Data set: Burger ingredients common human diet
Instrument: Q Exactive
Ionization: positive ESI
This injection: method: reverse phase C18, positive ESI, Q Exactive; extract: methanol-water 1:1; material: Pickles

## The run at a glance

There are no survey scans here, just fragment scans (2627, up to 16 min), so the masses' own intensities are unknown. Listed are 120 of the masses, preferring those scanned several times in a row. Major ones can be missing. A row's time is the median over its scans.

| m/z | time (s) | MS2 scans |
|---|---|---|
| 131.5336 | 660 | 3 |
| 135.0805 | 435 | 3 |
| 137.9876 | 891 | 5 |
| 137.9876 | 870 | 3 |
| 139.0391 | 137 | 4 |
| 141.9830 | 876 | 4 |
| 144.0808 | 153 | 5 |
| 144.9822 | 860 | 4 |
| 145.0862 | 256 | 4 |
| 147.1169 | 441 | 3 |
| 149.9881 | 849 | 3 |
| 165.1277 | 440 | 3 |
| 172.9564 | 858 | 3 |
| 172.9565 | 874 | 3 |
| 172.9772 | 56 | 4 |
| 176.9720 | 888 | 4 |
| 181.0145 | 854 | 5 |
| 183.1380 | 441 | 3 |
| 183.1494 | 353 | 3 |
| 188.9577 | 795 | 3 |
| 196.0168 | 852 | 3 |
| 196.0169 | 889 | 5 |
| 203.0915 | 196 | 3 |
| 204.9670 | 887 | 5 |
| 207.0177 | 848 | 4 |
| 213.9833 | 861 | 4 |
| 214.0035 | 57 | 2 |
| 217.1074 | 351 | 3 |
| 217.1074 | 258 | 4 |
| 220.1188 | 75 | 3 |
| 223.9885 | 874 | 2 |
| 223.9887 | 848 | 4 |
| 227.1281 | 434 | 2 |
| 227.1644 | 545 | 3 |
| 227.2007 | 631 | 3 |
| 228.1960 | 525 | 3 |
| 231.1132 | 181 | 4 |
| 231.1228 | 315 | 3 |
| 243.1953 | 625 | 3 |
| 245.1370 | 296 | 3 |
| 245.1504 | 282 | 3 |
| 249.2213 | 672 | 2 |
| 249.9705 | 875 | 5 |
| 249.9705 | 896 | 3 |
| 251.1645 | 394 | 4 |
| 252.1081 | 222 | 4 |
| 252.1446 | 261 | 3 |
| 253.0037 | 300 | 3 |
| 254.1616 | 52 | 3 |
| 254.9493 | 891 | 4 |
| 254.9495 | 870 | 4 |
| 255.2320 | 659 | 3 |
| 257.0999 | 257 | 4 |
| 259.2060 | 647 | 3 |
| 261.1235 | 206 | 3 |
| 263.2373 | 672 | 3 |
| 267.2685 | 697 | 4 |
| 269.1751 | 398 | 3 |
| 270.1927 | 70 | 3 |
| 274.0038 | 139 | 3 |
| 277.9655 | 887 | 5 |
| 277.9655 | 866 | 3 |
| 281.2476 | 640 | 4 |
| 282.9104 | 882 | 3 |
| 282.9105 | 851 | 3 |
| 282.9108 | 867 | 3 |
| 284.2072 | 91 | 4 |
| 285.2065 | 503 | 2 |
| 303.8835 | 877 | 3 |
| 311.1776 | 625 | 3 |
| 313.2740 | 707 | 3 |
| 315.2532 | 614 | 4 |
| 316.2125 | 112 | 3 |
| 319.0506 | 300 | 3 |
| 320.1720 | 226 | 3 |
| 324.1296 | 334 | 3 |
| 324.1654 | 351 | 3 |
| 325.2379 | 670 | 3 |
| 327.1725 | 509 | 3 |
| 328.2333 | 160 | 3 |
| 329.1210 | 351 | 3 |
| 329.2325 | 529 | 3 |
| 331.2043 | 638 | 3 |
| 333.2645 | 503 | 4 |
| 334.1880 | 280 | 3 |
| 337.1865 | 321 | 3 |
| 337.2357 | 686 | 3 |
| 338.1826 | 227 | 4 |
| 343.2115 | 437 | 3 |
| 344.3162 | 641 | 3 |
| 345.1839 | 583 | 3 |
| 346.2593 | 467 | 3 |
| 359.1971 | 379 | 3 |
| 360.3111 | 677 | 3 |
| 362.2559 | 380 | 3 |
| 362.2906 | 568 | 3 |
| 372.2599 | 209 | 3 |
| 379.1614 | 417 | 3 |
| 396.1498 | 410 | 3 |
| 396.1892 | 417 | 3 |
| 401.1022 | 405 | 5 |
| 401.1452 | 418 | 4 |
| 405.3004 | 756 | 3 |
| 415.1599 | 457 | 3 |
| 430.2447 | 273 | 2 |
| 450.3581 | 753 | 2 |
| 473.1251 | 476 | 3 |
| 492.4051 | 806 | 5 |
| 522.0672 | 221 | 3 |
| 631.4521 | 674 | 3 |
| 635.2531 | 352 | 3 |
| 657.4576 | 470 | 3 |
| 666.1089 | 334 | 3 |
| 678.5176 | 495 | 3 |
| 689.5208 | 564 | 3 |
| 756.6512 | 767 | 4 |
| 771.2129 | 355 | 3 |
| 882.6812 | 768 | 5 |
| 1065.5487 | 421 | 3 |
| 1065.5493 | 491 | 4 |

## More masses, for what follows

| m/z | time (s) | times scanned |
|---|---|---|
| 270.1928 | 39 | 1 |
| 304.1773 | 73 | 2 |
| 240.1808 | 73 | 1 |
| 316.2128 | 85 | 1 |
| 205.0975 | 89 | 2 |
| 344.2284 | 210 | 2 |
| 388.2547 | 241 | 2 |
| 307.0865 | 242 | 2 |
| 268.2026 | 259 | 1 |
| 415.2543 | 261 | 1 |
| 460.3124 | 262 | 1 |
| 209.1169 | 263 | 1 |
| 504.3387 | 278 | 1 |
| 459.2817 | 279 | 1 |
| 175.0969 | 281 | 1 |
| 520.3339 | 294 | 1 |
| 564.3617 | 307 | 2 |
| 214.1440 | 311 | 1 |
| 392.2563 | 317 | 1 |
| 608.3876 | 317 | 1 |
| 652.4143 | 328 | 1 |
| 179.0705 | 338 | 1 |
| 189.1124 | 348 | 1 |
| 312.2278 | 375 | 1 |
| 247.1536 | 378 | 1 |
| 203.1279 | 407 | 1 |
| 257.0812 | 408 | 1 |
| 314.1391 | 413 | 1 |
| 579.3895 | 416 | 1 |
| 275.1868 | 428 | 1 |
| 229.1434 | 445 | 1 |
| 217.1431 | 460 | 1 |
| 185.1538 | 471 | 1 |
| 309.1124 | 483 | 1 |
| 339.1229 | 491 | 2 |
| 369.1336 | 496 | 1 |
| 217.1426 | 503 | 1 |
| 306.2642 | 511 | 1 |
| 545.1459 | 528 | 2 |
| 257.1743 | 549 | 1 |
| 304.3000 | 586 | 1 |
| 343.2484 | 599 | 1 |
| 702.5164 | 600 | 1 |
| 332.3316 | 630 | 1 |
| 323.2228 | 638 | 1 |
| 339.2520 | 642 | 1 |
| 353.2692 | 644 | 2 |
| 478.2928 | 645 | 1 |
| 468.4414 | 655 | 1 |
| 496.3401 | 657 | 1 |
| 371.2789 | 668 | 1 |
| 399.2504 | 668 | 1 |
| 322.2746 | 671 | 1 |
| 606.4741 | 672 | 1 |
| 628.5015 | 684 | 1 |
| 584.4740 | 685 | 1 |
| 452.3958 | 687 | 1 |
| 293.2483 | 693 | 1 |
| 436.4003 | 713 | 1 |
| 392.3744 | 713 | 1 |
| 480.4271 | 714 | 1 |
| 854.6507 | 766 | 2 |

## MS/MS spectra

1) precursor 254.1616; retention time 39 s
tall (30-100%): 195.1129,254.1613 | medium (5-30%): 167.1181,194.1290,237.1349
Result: Tentatively Verpacamide A, NC(N)=NCCCC1NC(=O)C2CCCN2C1=O or a related isomer (C11H19N5O2, [M+H]+). Estimated probability 0.60.
Peak formulas, by exact mass:
  m/z 167.1181 C9H15N2O+ (C2H5N3O lost)
  m/z 194.1290 C10H16N3O+ (CH4N2O lost)
  m/z 195.1129 C10H15N2O2+ (CH5N3 lost)
  m/z 237.1349 C11H17N4O2+ (NH3 lost)
  m/z 254.1613 precursor

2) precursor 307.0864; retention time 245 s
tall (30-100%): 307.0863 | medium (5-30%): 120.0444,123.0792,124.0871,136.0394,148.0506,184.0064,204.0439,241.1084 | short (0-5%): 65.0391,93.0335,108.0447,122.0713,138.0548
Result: [M+H]+ of C13H14N4O3S, probably Cc1cc(C)nc(NS(=O)(=O)c2ccc(NC=O)cc2)n1. Estimated probability 0.73. Class: Benzene and substituted derivatives.
Peak formulas, by exact mass:
  m/z 65.0391 C5H5+
  m/z 93.0335 C6H5O+
  m/z 108.0447 C6H6NO+
  m/z 120.0444 C7H6NO+ (piece *c1ccc(NC=O)cc1)
  m/z 122.0713 C6H8N3+ (piece *Nc1nc(C)cc(C)n1)
  m/z 123.0792 C6H9N3+•
  m/z 124.0871 C6H10N3+ (piece *Nc1nc(C)cc(C)n1)
  m/z 136.0394 C7H6NO2+
  m/z 138.0548 C7H8NO2+
  m/z 148.0506 C7H6N3O+
  m/z 184.0064 C7H6NO3S+ (piece *S(=O)(=O)c1ccc(NC=O)cc1)
  m/z 204.0439 C6H10N3O3S+
  m/z 241.1084 C13H13N4O+ (H2O2S lost)
  m/z 307.0863 precursor
Possible structures for C13H14N4O3S [M+H]+ (probability):
  73% Cc1cc(C)nc(NS(=O)(=O)c2ccc(NC=O)cc2)n1
  27% other

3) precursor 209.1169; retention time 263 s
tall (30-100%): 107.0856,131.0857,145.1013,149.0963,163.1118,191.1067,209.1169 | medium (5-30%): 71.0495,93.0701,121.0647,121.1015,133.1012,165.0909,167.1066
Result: Tentatively 12-hydroxyjasmonic acid, O=C(O)CC1CCC(=O)C1CC=CCCO or a related isomer (C12H18O4, [M+H-H2O]+). Estimated probability 0.64.
Peak formulas, by exact mass:
  m/z 71.0495 C4H7O+
  m/z 93.0701 C7H9+
  m/z 107.0856 C8H11+
  m/z 121.0647 C8H9O+ (C4H8O2 lost)
  m/z 131.0857 C10H11+ (C2H6O3 lost)
  m/z 145.1013 C11H13+ (CH2O2 + H2O lost)
  m/z 149.0963 C10H13O+ (C2H4O2 lost)
  m/z 163.1118 C11H15O+ (CH2O2 lost)
  m/z 165.0909 C10H13O2+ (C2H4O lost)
  m/z 167.1066 C10H15O2+ (C2H2O lost)
  m/z 191.1067 C12H15O2+ (H2O lost)
  m/z 209.1169 precursor
Possible structures for C12H18O4 [M+H-H2O]+ (probability):
  23% 12-hydroxyjasmonic acid, O=C(O)CC1CCC(=O)C1CC=CCCO
  6% 4'-hydroxyjasmonic acid, CC(O)C=CCC1C(=O)CCC1CC(=O)O
  71% other

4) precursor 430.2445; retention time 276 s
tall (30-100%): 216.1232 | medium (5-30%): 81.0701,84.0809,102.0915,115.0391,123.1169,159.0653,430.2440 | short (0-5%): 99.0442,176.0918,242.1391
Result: [M+H]+ of C21H35NO8, probably COC(=O)CCC(=O)OCCN1C(C)(C)CC(OC(=O)CCC(=O)OC)CC1(C)C. Estimated probability 0.78. Class: Carboxylic acids and derivatives.
Peak formulas, by exact mass:
  m/z 81.0701 C6H9+
  m/z 84.0809 C5H10N+ tetrahydropyridinium (piperidine type)
  m/z 99.0442 C5H7O2+
  m/z 102.0915 C5H12NO+
  m/z 115.0391 C5H7O3+ (piece *C(=O)CCC(=O)OC)
  m/z 123.1169 C9H15+
  m/z 159.0653 C7H11O4+ (piece *CCOC(=O)CCC(=O)OC)
  m/z 216.1232 C10H18NO4+
  m/z 242.1391 C12H20NO4+
  m/z 430.2440 precursor
Possible structures for C21H35NO8 [M+H]+ (probability):
  78% COC(=O)CCC(=O)OCCN1C(C)(C)CC(OC(=O)CCC(=O)OC)CC1(C)C
  22% other

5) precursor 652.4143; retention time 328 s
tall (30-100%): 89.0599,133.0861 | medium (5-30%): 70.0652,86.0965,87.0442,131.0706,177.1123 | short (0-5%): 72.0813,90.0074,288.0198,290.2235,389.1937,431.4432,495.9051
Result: [M+NH4]+ of C28H58O15, probably HO-PEG14-OH, OCCOCCOCCOCCOCCOCCOCCOCCOCCOCCOCCOCCOCCOCCO. Estimated probability 0.84.
Peak formulas, by exact mass:
  m/z 87.0442 C4H7O2+
  m/z 89.0599 C4H9O2+ (piece *CCOCCO)
  m/z 131.0706 C6H11O3+
  m/z 177.1123 C8H17O4+ (piece *CCOCCOCCOCCO)
  m/z 288.0198 C6H10NO12+
Possible structures for C28H58O15 [M+NH4]+ (probability):
  84% HO-PEG14-OH, OCCOCCOCCOCCOCCOCCOCCOCCOCCOCCOCCOCCOCCOCCO
  16% other

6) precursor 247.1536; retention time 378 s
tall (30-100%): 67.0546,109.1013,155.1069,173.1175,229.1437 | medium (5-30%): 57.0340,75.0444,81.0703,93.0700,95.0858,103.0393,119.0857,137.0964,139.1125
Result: Tentatively the lipid MG 9:1;O (C12H22O5, [M+H]+). Estimated probability 0.60.
Peak formulas, by exact mass:
  m/z 57.0340 C3H5O+
  m/z 67.0546 C5H7+
  m/z 75.0444 C3H7O2+
  m/z 81.0703 C6H9+
  m/z 93.0700 C7H9+
  m/z 95.0858 C7H11+
  m/z 103.0393 C4H7O3+
  m/z 109.1013 C8H13+
  m/z 119.0857 C9H11+
  m/z 137.0964 C9H13O+
  m/z 139.1125 C9H15O+
  m/z 155.1069 C9H15O2+ (C3H8O3 lost)
  m/z 173.1175 C9H17O3+ (C3H6O2 lost)
  m/z 229.1437 C12H21O4+ (H2O lost)

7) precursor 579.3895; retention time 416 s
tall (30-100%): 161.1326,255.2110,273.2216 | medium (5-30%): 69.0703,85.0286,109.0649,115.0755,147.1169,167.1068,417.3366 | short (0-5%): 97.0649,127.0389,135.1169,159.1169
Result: Level 3: C33H54O8 | [M+H]+ | Timosaponin a1 or isomer | CC1CCC2(OC1)OC1CC3C4CCC5CC(OC6OC(CO)C(O)C(O)C6O)CCC5(C)C4CCC3(C)C1C2C.
Peak formulas, by exact mass:
  m/z 69.0703 C5H9+
  m/z 85.0286 C4H5O2+
  m/z 115.0755 C6H11O2+
  m/z 127.0389 C6H7O3+
  m/z 147.1169 C11H15+
  m/z 159.1169 C12H15+
  m/z 161.1326 C12H17+
  m/z 255.2110 C19H27+
  m/z 273.2216 C19H29O+

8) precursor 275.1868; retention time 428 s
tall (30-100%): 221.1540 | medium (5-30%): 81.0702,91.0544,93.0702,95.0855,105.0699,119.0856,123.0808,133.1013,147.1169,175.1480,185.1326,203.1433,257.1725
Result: Tentatively 7-hydroxytetradecanedioic acid, O=C(O)CCCCCCC(O)CCCCCC(=O)O or a related isomer (C14H26O5, [M+H]+). Estimated probability 0.51.
Peak formulas, by exact mass:
  m/z 81.0702 C6H9+
  m/z 91.0544 C7H7+
  m/z 93.0702 C7H9+
  m/z 95.0855 C7H11+
  m/z 105.0699 C8H9+
  m/z 119.0856 C9H11+
  m/z 123.0808 C8H11O+
  m/z 147.1169 C11H15+
  m/z 175.1480 C13H19+
  m/z 185.1326 C14H17+
  m/z 203.1433 C14H19O+
  m/z 221.1540 C14H21O2+ (3 H2O lost)
Possible structures for C14H26O5 [M+H]+ (probability):
  20% 7-hydroxytetradecanedioic acid, O=C(O)CCCCCCC(O)CCCCCC(=O)O
  6% 3-hydroxytetradecanedioic acid, O=C(O)CCCCCCCCCCC(O)CC(=O)O
  5% 5-hydroxytetradecanedioic acid, O=C(O)CCCCCCCCC(O)CCCC(=O)O
  69% other

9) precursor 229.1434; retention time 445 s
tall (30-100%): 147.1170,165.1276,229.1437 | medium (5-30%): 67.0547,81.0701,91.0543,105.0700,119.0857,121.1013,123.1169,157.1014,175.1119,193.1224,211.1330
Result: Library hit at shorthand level: FA 12:2;O2 | C12H20O4 | [M+H]+.
Peak formulas, by exact mass:
  m/z 67.0547 C5H7+
  m/z 81.0701 C6H9+
  m/z 91.0543 C7H7+
  m/z 105.0700 C8H9+
  m/z 119.0857 C9H11+
  m/z 123.1169 C9H15+
  m/z 147.1170 C11H15+
  m/z 157.1014 C12H13+
  m/z 165.1276 C11H17O+ (CH2O2 + H2O lost)
  m/z 175.1119 C12H15O+ (3 H2O lost)
  m/z 193.1224 C12H17O2+ (2 H2O lost)
  m/z 229.1437 precursor

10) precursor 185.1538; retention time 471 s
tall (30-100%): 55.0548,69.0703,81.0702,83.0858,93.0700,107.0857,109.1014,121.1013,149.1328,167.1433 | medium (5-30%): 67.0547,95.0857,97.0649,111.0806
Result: Likely delta-Undecalactone, CCCCCCC1CCCC(=O)O1 or a close isomer (C11H20O2, [M+H]+). Estimated probability 0.80.
Peak formulas, by exact mass:
  m/z 55.0548 C4H7+
  m/z 67.0547 C5H7+
  m/z 69.0703 C5H9+
  m/z 81.0702 C6H9+
  m/z 83.0858 C6H11+
  m/z 93.0700 C7H9+
  m/z 95.0857 C7H11+ (C4H10O2 lost)
  m/z 97.0649 C6H9O+ (C5H12O lost)
  m/z 107.0857 C8H11+
  m/z 109.1014 C8H13+ (C3H8O2 lost)
  m/z 111.0806 C7H11O+ (C4H10O lost)
  m/z 149.1328 C11H17+ (2 H2O lost)
  m/z 167.1433 C11H19O+ (H2O lost)
Possible structures (probability):
  31% delta-Undecalactone, CCCCCCC1CCCC(=O)O1 as [M+H]+
  6% 11-hydroxyundecanoic acid, O=C(O)CCCCCCCCCCO as [M+H-H2O]+
  4% CCCCCCC1(C)CCC(=O)O1 as [M+H]+
  59% other

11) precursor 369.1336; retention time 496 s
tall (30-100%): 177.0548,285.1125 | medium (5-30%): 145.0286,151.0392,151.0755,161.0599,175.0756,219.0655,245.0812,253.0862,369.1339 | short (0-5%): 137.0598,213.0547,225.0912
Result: [M+H]+, C21H20O6, COc1cc(C=CC(=O)CC(=O)C=Cc2ccc(O)c(OC)c2)ccc1O, curcumin [level 2] Could also be COc1ccc(C=CC(=O)CC(=O)C=Cc2cccc(O)c2OC)cc1O.
Peak formulas, by exact mass:
  m/z 137.0598 C8H9O2+
  m/z 145.0286 C9H5O2+
  m/z 151.0392 C8H7O3+
  m/z 151.0755 C9H11O2+
  m/z 161.0599 C10H9O2+
  m/z 175.0756 C11H11O2+
  m/z 177.0548 C10H9O3+
  m/z 213.0547 C13H9O3+
  m/z 219.0655 C12H11O4+
  m/z 225.0912 C15H13O2+
  m/z 245.0812 C14H13O4+
  m/z 253.0862 C16H13O3+
  m/z 285.1125 C17H17O4+ (C4H4O2 lost)
  m/z 369.1339 precursor

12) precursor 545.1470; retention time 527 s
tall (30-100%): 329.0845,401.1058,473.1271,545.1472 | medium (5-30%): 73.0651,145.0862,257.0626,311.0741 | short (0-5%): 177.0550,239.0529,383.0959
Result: [M+Na]+ of C21H30O15; best candidate, uncertain: CC(O)C(=O)OC(C)C(=O)OC(C)C(=O)OC(C)C(=O)OC(C)C(=O)OC(C)C(=O)OC(C)C(=O)O. Estimated probability 0.68.
Peak formulas, by exact mass:
  m/z 73.0651 C4H9O+
  m/z 145.0862 C7H13O3+
  m/z 177.0550 C10H9O3+
  m/z 257.0626 C9H14NaO7+
  m/z 311.0741 C12H16NaO8+
  m/z 329.0845 C12H18NaO9+
  m/z 383.0959 C15H20NaO10+
  m/z 401.1058 C15H22NaO11+
  m/z 473.1271 C18H26NaO13+ (C3H4O2 lost)
  m/z 545.1472 precursor
Possible structures for C21H30O15 [M+Na]+ (probability):
  68% CC(O)C(=O)OC(C)C(=O)OC(C)C(=O)OC(C)C(=O)OC(C)C(=O)OC(C)C(=O)OC(C)C(=O)O
  32% other

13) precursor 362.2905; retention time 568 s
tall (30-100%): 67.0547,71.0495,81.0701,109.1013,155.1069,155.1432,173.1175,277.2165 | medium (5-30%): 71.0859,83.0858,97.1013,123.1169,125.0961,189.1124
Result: Tentatively the lipid FA 19:1;O3 (C19H36O5, [M+NH4]+). Estimated probability 0.65.
Peak formulas, by exact mass:
  m/z 67.0547 C5H7+
  m/z 71.0495 C4H7O+
  m/z 71.0859 C5H11+
  m/z 81.0701 C6H9+
  m/z 83.0858 C6H11+
  m/z 97.1013 C7H13+
  m/z 109.1013 C8H13+
  m/z 123.1169 C9H15+
  m/z 125.0961 C8H13O+
  m/z 155.1069 C9H15O2+
  m/z 155.1432 C10H19O+
  m/z 173.1175 C9H17O3+
  m/z 189.1124 C9H17O4+
  m/z 277.2165 C18H29O2+

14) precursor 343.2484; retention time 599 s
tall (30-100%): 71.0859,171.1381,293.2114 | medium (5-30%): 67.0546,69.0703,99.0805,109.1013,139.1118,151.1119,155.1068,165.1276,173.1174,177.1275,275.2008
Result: Tentatively the lipid FA 18:2;O3 methyl ester (C19H34O5, [M+H]+). Estimated probability 0.59.
Peak formulas, by exact mass:
  m/z 67.0546 C5H7+
  m/z 69.0703 C5H9+
  m/z 71.0859 C5H11+
  m/z 99.0805 C6H11O+
  m/z 109.1013 C8H13+
  m/z 139.1118 C9H15O+
  m/z 151.1119 C10H15O+
  m/z 155.1068 C9H15O2+
  m/z 165.1276 C11H17O+
  m/z 171.1381 C10H19O2+
  m/z 173.1174 C9H17O3+
  m/z 177.1275 C12H17O+
  m/z 275.2008 C18H27O2+
  m/z 293.2114 C18H29O3+

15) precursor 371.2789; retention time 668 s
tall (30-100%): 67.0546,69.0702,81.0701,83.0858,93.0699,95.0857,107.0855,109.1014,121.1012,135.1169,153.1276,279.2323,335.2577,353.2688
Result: Tentatively the lipid MG 18:2;O (C21H38O5, [M+H]+). Estimated probability 0.63.
Peak formulas, by exact mass:
  m/z 67.0546 C5H7+
  m/z 69.0702 C5H9+
  m/z 81.0701 C6H9+
  m/z 83.0858 C6H11+
  m/z 93.0699 C7H9+
  m/z 95.0857 C7H11+
  m/z 107.0855 C8H11+
  m/z 109.1014 C8H13+
  m/z 153.1276 C10H17O+
  m/z 279.2323 C18H31O2+ (C3H8O3 lost)
  m/z 335.2577 C21H35O3+ (2 H2O lost)
  m/z 353.2688 C21H37O4+ (H2O lost)

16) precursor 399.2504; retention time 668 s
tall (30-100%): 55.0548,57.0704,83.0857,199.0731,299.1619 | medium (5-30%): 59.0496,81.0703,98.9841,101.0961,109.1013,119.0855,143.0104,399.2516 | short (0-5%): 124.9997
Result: Best structure, with high confidence: Tri(butoxyethyl)phosphate, CCCCOCCOP(=O)(OCCOCCCC)OCCOCCCC (C18H39O7P, [M+H]+). Estimated probability 0.96. Class: Organic phosphoric acids and derivatives.
Peak formulas, by exact mass:
  m/z 55.0548 C4H7+
  m/z 57.0704 C4H9+ (piece *CCCC)
  m/z 59.0496 C3H7O+
  m/z 81.0703 C6H9+
  m/z 83.0857 C6H11+
  m/z 98.9841 H4O4P+
  m/z 101.0961 C6H13O+ (piece *CCOCCCC)
  m/z 109.1013 C8H13+
  m/z 119.0855 C9H11+
  m/z 124.9997 C2H6O4P+
  m/z 143.0104 C2H8O5P+
  m/z 199.0731 C6H16O5P+
  m/z 299.1619 C12H28O6P+ (piece *OP(=O)(OCCOCCCC)OCCOCCCC)
  m/z 399.2516 precursor
Possible structures for C18H39O7P [M+H]+ (probability):
  96% Tri(butoxyethyl)phosphate, CCCCOCCOP(=O)(OCCOCCCC)OCCOCCCC
  4% other

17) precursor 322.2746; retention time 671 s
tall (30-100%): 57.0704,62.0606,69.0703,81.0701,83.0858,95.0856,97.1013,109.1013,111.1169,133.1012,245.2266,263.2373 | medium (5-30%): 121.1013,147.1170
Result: Lipid: NAE 18:3 (C20H35NO2, [M+H]+).
Peak formulas, by exact mass:
  m/z 57.0704 C4H9+
  m/z 62.0606 C2H8NO+
  m/z 69.0703 C5H9+
  m/z 81.0701 C6H9+
  m/z 83.0858 C6H11+
  m/z 95.0856 C7H11+
  m/z 97.1013 C7H13+
  m/z 109.1013 C8H13+
  m/z 111.1169 C8H15+
  m/z 147.1170 C11H15+
  m/z 245.2266 C18H29+ (C2H7NO2 lost)
  m/z 263.2373 C18H31O+ (C2H5NO lost)

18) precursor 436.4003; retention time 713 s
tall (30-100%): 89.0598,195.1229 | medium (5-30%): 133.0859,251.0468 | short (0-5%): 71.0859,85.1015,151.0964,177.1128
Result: Tentatively 2-[2-[2-(2-hexadecoxyethoxy)ethoxy]ethoxy]ethanol, CCCCCCCCCCCCCCCCOCCOCCOCCOCCO or a related isomer (C24H50O5, [M+NH4]+). Estimated probability 0.51.
Peak formulas, by exact mass:
  m/z 195.1229 C8H19O5+

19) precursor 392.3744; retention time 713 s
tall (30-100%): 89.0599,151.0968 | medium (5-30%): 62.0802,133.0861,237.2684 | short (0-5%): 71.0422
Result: Tentatively 2-[2-(2-hexadecoxyethoxy)ethoxy]ethanol, CCCCCCCCCCCCCCCCOCCOCCOCCO or a related isomer (C22H46O4, [M+NH4]+). A better scan would help confirm this. Estimated probability 0.65.
Peak formulas, by exact mass:
  m/z 151.0968 C6H15O4+

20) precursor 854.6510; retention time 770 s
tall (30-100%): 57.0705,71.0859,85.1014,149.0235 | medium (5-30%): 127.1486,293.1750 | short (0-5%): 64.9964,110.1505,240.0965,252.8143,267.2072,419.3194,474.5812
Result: Tentatively Diisononyl phthalate, CC(C)CCCCCCOC(=O)c1ccccc1C(=O)OCCCCCCC(C)C or a related isomer (C26H42O4, [2M+NH4]+). Another ion of the same compound would help confirm this. Estimated probability 0.53.
Peak formulas, by exact mass:
  m/z 57.0705 C4H9+
  m/z 71.0859 C5H11+
  m/z 85.1014 C6H13+
  m/z 127.1486 C9H19+
  m/z 149.0235 C8H5O3+
  m/z 293.1750 C17H25O4+

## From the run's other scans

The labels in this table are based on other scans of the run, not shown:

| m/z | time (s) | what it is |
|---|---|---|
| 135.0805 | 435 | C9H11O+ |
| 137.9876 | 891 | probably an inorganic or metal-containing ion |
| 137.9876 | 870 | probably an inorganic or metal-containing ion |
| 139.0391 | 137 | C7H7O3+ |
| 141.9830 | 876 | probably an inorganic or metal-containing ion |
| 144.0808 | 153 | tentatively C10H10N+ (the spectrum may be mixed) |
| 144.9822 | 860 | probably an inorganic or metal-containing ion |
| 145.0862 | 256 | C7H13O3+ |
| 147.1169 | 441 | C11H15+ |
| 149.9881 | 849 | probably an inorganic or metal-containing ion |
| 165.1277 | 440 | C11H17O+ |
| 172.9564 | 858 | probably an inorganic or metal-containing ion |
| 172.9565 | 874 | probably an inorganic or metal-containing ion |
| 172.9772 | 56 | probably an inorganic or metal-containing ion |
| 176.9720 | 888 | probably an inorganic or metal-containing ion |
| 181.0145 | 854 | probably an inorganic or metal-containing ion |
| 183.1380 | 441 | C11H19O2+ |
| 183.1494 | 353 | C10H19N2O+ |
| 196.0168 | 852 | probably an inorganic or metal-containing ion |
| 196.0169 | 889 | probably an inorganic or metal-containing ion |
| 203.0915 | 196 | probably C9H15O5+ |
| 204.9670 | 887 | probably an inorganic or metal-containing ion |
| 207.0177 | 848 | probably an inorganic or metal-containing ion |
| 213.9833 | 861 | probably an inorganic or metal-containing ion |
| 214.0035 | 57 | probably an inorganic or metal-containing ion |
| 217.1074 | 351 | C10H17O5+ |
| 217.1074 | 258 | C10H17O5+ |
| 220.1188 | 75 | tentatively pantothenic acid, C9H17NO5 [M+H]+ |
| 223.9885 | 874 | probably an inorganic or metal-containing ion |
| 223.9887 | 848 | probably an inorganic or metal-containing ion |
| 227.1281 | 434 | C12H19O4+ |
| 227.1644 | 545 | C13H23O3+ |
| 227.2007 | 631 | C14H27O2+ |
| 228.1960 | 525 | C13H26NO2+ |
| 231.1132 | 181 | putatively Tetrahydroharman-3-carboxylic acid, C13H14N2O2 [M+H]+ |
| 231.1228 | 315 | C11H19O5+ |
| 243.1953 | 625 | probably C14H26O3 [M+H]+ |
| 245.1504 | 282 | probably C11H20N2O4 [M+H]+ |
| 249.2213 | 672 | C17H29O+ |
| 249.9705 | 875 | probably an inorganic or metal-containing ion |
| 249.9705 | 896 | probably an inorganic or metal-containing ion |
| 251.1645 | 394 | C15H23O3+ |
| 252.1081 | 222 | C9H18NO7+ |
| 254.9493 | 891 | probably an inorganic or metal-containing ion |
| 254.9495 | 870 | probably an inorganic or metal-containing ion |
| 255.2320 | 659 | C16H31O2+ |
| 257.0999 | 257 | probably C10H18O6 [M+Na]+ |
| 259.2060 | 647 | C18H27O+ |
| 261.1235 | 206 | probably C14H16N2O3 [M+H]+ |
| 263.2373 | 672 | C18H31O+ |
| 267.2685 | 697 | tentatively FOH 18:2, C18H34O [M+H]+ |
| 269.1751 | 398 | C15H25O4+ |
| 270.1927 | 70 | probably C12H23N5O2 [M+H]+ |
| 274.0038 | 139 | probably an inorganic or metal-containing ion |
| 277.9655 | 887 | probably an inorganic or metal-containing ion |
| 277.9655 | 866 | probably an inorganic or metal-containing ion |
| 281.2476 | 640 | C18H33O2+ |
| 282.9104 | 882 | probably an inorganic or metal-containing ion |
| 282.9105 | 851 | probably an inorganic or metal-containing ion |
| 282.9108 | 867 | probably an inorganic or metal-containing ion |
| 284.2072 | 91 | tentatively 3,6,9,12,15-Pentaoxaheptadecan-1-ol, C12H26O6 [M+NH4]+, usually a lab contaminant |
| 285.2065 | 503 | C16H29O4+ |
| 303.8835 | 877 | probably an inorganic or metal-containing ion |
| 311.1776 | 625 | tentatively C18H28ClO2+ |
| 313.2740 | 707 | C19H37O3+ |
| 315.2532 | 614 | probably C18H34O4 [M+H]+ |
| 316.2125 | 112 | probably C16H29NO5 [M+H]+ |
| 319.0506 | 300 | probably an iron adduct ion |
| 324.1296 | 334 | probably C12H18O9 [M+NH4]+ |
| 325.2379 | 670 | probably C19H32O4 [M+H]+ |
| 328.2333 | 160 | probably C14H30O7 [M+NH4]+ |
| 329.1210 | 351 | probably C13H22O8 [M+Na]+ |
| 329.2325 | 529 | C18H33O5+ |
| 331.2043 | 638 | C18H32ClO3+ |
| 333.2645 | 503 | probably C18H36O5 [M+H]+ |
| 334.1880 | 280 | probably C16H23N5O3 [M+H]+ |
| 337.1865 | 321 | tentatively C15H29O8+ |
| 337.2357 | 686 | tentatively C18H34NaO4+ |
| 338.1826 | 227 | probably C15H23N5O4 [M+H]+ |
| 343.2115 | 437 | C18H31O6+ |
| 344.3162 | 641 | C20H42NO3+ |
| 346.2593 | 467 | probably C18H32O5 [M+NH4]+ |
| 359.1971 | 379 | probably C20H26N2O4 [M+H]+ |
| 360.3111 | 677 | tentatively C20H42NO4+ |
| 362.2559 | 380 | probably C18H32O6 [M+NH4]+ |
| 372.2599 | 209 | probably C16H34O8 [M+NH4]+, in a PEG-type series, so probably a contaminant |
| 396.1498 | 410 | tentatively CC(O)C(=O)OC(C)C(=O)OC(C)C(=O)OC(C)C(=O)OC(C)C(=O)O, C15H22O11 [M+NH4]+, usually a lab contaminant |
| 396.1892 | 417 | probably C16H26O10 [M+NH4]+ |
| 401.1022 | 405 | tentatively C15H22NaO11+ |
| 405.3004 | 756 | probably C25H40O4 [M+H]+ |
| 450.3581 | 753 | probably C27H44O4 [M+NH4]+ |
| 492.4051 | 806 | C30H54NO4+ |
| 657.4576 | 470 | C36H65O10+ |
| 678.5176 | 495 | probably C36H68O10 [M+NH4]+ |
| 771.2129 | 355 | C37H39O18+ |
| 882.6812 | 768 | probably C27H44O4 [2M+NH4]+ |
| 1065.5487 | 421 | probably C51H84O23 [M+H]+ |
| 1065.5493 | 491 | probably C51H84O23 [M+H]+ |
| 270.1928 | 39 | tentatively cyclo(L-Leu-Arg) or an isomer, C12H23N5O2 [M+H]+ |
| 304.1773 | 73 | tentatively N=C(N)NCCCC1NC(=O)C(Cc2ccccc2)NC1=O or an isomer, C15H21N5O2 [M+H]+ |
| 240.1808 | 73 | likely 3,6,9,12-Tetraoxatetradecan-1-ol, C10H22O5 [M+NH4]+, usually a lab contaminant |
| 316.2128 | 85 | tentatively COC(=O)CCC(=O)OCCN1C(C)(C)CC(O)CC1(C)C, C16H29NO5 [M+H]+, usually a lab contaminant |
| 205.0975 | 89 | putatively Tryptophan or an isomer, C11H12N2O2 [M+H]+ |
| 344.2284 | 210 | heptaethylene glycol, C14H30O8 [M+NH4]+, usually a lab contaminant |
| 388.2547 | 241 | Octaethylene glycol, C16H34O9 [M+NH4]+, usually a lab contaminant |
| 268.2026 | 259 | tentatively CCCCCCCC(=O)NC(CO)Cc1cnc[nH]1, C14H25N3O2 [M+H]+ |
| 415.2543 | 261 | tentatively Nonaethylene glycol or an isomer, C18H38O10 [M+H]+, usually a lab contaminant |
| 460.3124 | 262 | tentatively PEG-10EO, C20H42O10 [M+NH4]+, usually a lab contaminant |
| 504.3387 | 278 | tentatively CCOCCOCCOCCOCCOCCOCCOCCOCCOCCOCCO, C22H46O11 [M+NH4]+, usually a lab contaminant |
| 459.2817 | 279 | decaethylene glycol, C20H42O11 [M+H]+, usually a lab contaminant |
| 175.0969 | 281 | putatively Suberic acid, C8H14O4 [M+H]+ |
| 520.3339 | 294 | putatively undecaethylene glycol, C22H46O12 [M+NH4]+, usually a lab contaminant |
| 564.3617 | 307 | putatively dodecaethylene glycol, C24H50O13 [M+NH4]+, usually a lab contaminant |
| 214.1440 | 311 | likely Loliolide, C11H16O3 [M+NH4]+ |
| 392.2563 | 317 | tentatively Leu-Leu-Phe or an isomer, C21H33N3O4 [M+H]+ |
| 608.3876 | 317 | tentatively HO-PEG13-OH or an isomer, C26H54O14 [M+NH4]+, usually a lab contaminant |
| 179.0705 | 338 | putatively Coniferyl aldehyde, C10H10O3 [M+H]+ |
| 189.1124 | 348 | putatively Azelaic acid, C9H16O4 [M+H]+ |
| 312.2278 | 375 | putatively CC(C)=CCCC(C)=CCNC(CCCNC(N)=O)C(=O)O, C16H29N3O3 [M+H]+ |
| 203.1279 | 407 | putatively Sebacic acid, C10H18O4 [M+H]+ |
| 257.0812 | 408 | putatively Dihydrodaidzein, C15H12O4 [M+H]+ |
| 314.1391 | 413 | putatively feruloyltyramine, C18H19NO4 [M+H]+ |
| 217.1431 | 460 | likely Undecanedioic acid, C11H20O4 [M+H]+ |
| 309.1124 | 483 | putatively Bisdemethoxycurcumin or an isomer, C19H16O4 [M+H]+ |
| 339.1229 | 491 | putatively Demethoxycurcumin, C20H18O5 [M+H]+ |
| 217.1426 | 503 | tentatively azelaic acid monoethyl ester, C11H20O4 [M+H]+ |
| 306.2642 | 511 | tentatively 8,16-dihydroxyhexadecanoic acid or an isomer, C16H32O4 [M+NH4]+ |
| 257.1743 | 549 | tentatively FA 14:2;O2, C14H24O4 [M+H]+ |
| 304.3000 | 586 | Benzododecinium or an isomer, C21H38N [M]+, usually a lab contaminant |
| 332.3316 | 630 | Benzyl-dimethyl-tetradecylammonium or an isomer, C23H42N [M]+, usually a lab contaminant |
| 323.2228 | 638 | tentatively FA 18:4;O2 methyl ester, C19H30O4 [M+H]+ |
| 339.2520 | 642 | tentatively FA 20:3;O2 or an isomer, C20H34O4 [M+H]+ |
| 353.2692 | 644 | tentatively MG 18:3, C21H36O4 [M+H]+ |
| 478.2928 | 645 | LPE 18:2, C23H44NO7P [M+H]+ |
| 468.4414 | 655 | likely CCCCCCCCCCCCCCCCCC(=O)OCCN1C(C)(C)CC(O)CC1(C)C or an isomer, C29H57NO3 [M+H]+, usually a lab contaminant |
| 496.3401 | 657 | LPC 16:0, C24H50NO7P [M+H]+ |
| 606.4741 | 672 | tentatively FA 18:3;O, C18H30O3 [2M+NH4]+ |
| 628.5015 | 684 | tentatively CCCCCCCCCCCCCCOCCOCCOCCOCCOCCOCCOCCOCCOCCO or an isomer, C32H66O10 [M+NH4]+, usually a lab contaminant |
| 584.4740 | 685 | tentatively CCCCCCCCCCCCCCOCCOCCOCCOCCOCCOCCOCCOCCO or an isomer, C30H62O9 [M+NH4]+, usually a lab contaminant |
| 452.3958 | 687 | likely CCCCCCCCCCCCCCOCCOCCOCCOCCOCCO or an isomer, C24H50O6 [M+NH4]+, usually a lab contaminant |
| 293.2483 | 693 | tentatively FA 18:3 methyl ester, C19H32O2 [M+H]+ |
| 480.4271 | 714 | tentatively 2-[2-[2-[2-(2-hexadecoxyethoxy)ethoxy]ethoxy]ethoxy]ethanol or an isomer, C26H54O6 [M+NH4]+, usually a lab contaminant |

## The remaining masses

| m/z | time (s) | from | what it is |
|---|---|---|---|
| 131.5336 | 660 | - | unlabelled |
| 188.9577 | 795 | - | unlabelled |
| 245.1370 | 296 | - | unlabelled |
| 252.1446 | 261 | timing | probably [M+NH4]+ of the molecule that gives 257.0999 (C10H18O6) |
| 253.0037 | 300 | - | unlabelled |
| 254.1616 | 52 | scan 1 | tentatively Verpacamide A or an isomer, C11H19N5O2 [M+H]+ |
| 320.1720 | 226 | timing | probably [M+H-H2O]+ of the molecule that gives 338.1826 (C15H23N5O4) |
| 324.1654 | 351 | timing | probably [M+NH4]+ of the molecule that gives 329.1210 (C13H22O8) |
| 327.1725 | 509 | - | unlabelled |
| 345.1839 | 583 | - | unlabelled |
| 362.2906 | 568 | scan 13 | tentatively FA 19:1;O3, C19H36O5 [M+NH4]+ |
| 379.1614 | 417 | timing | probably [M+H]+ of the molecule that gives 396.1892 (C16H26O10) |
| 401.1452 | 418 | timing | probably [M+Na]+ of the molecule that gives 396.1892 (C16H26O10) |
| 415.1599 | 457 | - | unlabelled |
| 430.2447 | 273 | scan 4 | likely COC(=O)CCC(=O)OCCN1C(C)(C)CC(OC(=O)CCC(=O)OC)CC1(C)C, C21H35NO8 [M+H]+, usually a lab contaminant |
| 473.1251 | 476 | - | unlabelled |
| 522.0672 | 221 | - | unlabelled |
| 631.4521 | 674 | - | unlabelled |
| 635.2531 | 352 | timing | probably [2M+Na]+ of the molecule that gives 329.1210 (C13H22O8) |
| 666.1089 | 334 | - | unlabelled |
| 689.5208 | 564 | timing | probably [2M+H]+ of the molecule that gives 362.2906 (tentatively FA 19:1;O3) |
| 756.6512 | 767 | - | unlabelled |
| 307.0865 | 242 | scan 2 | likely Cc1cc(C)nc(NS(=O)(=O)c2ccc(NC=O)cc2)n1, C13H14N4O3S [M+H]+ |
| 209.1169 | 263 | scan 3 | tentatively 12-hydroxyjasmonic acid or an isomer, C12H18O4 [M+H-H2O]+ |
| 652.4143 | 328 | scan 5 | likely HO-PEG14-OH, C28H58O15 [M+NH4]+, usually a lab contaminant |
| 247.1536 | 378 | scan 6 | tentatively MG 9:1;O, C12H22O5 [M+H]+ |
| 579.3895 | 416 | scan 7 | tentatively Timosaponin a1 or an isomer, C33H54O8 [M+H]+ |
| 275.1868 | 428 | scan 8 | tentatively 7-hydroxytetradecanedioic acid or an isomer, C14H26O5 [M+H]+ |
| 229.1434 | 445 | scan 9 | putatively FA 12:2;O2, C12H20O4 [M+H]+ |
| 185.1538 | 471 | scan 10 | likely delta-Undecalactone or an isomer, C11H20O2 [M+H]+ |
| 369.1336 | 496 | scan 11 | putatively curcumin or an isomer, C21H20O6 [M+H]+ |
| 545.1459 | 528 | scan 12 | tentatively CC(O)C(=O)OC(C)C(=O)OC(C)C(=O)OC(C)C(=O)OC(C)C(=O)OC(C)C(=O)OC(C)C(=O)O, C21H30O15 [M+Na]+ |
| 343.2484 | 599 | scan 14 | tentatively FA 18:2;O3 methyl ester, C19H34O5 [M+H]+ |
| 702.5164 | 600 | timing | probably [2M+NH4]+ of the molecule that gives 343.2484 (tentatively FA 18:2;O3 methyl ester) |
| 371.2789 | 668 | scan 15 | tentatively MG 18:2;O, C21H38O5 [M+H]+ |
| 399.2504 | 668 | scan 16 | Tri(butoxyethyl)phosphate, C18H39O7P [M+H]+, usually a lab contaminant |
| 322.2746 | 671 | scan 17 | NAE 18:3, C20H35NO2 [M+H]+ |
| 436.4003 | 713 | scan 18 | tentatively 2-[2-[2-(2-hexadecoxyethoxy)ethoxy]ethoxy]ethanol or an isomer, C24H50O5 [M+NH4]+, usually a lab contaminant |
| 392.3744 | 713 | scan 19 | tentatively 2-[2-(2-hexadecoxyethoxy)ethoxy]ethanol or an isomer, C22H46O4 [M+NH4]+, usually a lab contaminant |
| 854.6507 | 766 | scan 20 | tentatively Diisononyl phthalate or an isomer, C26H42O4 [2M+NH4]+, usually a lab contaminant |

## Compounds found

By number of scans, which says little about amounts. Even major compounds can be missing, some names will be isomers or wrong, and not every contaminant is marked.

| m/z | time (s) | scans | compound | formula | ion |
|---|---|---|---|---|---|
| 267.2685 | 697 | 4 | tentatively FOH 18:2 | C18H34O | [M+H]+ |
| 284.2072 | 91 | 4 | tentatively 3,6,9,12,15-Pentaoxaheptadecan-1-ol, usually a lab contaminant | C12H26O6 | [M+NH4]+ |
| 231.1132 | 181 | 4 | putatively Tetrahydroharman-3-carboxylic acid | C13H14N2O2 | [M+H]+ |
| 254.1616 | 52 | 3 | tentatively Verpacamide A or an isomer | C11H19N5O2 | [M+H]+ |
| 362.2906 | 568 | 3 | tentatively FA 19:1;O3 | C19H36O5 | [M+NH4]+ |
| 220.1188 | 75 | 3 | tentatively pantothenic acid | C9H17NO5 | [M+H]+ |
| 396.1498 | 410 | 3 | tentatively CC(O)C(=O)OC(C)C(=O)OC(C)C(=O)OC(C)C(=O)OC(C)C(=O)O, usually a lab contaminant | C15H22O11 | [M+NH4]+ |
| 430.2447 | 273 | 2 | likely COC(=O)CCC(=O)OCCN1C(C)(C)CC(OC(=O)CCC(=O)OC)CC1(C)C, usually a lab contaminant | C21H35NO8 | [M+H]+ |
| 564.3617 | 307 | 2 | putatively dodecaethylene glycol, usually a lab contaminant | C24H50O13 | [M+NH4]+ |
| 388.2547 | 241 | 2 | Octaethylene glycol, usually a lab contaminant | C16H34O9 | [M+NH4]+ |
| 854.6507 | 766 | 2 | tentatively Diisononyl phthalate or an isomer, usually a lab contaminant | C26H42O4 | [2M+NH4]+ |
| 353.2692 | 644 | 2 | tentatively MG 18:3 | C21H36O4 | [M+H]+ |
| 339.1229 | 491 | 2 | putatively Demethoxycurcumin | C20H18O5 | [M+H]+ |
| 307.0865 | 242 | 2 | likely Cc1cc(C)nc(NS(=O)(=O)c2ccc(NC=O)cc2)n1 | C13H14N4O3S | [M+H]+ |
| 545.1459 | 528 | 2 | tentatively CC(O)C(=O)OC(C)C(=O)OC(C)C(=O)OC(C)C(=O)OC(C)C(=O)OC(C)C(=O)OC(C)C(=O)O | C21H30O15 | [M+Na]+ |
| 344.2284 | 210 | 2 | heptaethylene glycol, usually a lab contaminant | C14H30O8 | [M+NH4]+ |
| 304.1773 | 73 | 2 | tentatively N=C(N)NCCCC1NC(=O)C(Cc2ccccc2)NC1=O or an isomer | C15H21N5O2 | [M+H]+ |
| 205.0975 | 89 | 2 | putatively Tryptophan or an isomer | C11H12N2O2 | [M+H]+ |
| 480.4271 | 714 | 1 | tentatively 2-[2-[2-[2-(2-hexadecoxyethoxy)ethoxy]ethoxy]ethoxy]ethanol or an isomer, usually a lab contaminant | C26H54O6 | [M+NH4]+ |
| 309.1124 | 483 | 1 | putatively Bisdemethoxycurcumin or an isomer | C19H16O4 | [M+H]+ |
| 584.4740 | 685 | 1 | tentatively CCCCCCCCCCCCCCOCCOCCOCCOCCOCCOCCOCCOCCO or an isomer, usually a lab contaminant | C30H62O9 | [M+NH4]+ |
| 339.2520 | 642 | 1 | tentatively FA 20:3;O2 or an isomer | C20H34O4 | [M+H]+ |
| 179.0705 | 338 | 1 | putatively Coniferyl aldehyde | C10H10O3 | [M+H]+ |
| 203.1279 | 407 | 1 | putatively Sebacic acid | C10H18O4 | [M+H]+ |
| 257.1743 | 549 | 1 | tentatively FA 14:2;O2 | C14H24O4 | [M+H]+ |
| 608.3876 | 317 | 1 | tentatively HO-PEG13-OH or an isomer, usually a lab contaminant | C26H54O14 | [M+NH4]+ |
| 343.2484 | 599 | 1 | tentatively FA 18:2;O3 methyl ester | C19H34O5 | [M+H]+ |
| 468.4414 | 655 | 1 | likely CCCCCCCCCCCCCCCCCC(=O)OCCN1C(C)(C)CC(O)CC1(C)C or an isomer, usually a lab contaminant | C29H57NO3 | [M+H]+ |
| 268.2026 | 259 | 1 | tentatively CCCCCCCC(=O)NC(CO)Cc1cnc[nH]1 | C14H25N3O2 | [M+H]+ |
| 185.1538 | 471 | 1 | likely delta-Undecalactone or an isomer | C11H20O2 | [M+H]+ |
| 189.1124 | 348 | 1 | putatively Azelaic acid | C9H16O4 | [M+H]+ |
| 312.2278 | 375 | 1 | putatively CC(C)=CCCC(C)=CCNC(CCCNC(N)=O)C(=O)O | C16H29N3O3 | [M+H]+ |
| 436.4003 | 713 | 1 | tentatively 2-[2-[2-(2-hexadecoxyethoxy)ethoxy]ethoxy]ethanol or an isomer, usually a lab contaminant | C24H50O5 | [M+NH4]+ |
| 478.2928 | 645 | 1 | LPE 18:2 | C23H44NO7P | [M+H]+ |
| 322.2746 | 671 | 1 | NAE 18:3 | C20H35NO2 | [M+H]+ |
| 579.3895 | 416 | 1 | tentatively Timosaponin a1 or an isomer | C33H54O8 | [M+H]+ |
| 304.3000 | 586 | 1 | Benzododecinium or an isomer, usually a lab contaminant | C21H38N | [M]+ |
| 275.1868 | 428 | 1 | tentatively 7-hydroxytetradecanedioic acid or an isomer | C14H26O5 | [M+H]+ |
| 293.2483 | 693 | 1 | tentatively FA 18:3 methyl ester | C19H32O2 | [M+H]+ |
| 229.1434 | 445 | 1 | putatively FA 12:2;O2 | C12H20O4 | [M+H]+ |
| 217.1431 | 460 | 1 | likely Undecanedioic acid | C11H20O4 | [M+H]+ |
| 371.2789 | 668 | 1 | tentatively MG 18:2;O | C21H38O5 | [M+H]+ |
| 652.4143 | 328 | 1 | likely HO-PEG14-OH, usually a lab contaminant | C28H58O15 | [M+NH4]+ |
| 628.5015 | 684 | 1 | tentatively CCCCCCCCCCCCCCOCCOCCOCCOCCOCCOCCOCCOCCOCCO or an isomer, usually a lab contaminant | C32H66O10 | [M+NH4]+ |
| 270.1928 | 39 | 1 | tentatively cyclo(L-Leu-Arg) or an isomer | C12H23N5O2 | [M+H]+ |
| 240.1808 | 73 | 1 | likely 3,6,9,12-Tetraoxatetradecan-1-ol, usually a lab contaminant | C10H22O5 | [M+NH4]+ |
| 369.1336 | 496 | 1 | putatively curcumin or an isomer | C21H20O6 | [M+H]+ |
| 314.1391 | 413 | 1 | putatively feruloyltyramine | C18H19NO4 | [M+H]+ |
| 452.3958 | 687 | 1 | likely CCCCCCCCCCCCCCOCCOCCOCCOCCOCCO or an isomer, usually a lab contaminant | C24H50O6 | [M+NH4]+ |
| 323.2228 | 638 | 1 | tentatively FA 18:4;O2 methyl ester | C19H30O4 | [M+H]+ |
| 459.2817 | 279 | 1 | decaethylene glycol, usually a lab contaminant | C20H42O11 | [M+H]+ |
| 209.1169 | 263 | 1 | tentatively 12-hydroxyjasmonic acid or an isomer | C12H18O4 | [M+H-H2O]+ |
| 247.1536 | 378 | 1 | tentatively MG 9:1;O | C12H22O5 | [M+H]+ |
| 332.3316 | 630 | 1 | Benzyl-dimethyl-tetradecylammonium or an isomer, usually a lab contaminant | C23H42N | [M]+ |
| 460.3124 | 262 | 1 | tentatively PEG-10EO, usually a lab contaminant | C20H42O10 | [M+NH4]+ |
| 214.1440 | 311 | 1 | likely Loliolide | C11H16O3 | [M+NH4]+ |
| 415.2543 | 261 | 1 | tentatively Nonaethylene glycol or an isomer, usually a lab contaminant | C18H38O10 | [M+H]+ |
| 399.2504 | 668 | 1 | Tri(butoxyethyl)phosphate, usually a lab contaminant | C18H39O7P | [M+H]+ |
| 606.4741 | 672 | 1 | tentatively FA 18:3;O | C18H30O3 | [2M+NH4]+ |
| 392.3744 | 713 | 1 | tentatively 2-[2-(2-hexadecoxyethoxy)ethoxy]ethanol or an isomer, usually a lab contaminant | C22H46O4 | [M+NH4]+ |
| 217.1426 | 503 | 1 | tentatively azelaic acid monoethyl ester | C11H20O4 | [M+H]+ |
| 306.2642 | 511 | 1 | tentatively 8,16-dihydroxyhexadecanoic acid or an isomer | C16H32O4 | [M+NH4]+ |
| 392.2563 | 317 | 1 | tentatively Leu-Leu-Phe or an isomer | C21H33N3O4 | [M+H]+ |
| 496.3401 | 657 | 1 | LPC 16:0 | C24H50NO7P | [M+H]+ |
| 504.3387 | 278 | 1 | tentatively CCOCCOCCOCCOCCOCCOCCOCCOCCOCCOCCO, usually a lab contaminant | C22H46O11 | [M+NH4]+ |
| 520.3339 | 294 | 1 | putatively undecaethylene glycol, usually a lab contaminant | C22H46O12 | [M+NH4]+ |
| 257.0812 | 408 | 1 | putatively Dihydrodaidzein | C15H12O4 | [M+H]+ |
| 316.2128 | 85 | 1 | tentatively COC(=O)CCC(=O)OCCN1C(C)(C)CC(O)CC1(C)C, usually a lab contaminant | C16H29NO5 | [M+H]+ |
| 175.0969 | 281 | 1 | putatively Suberic acid | C8H14O4 | [M+H]+ |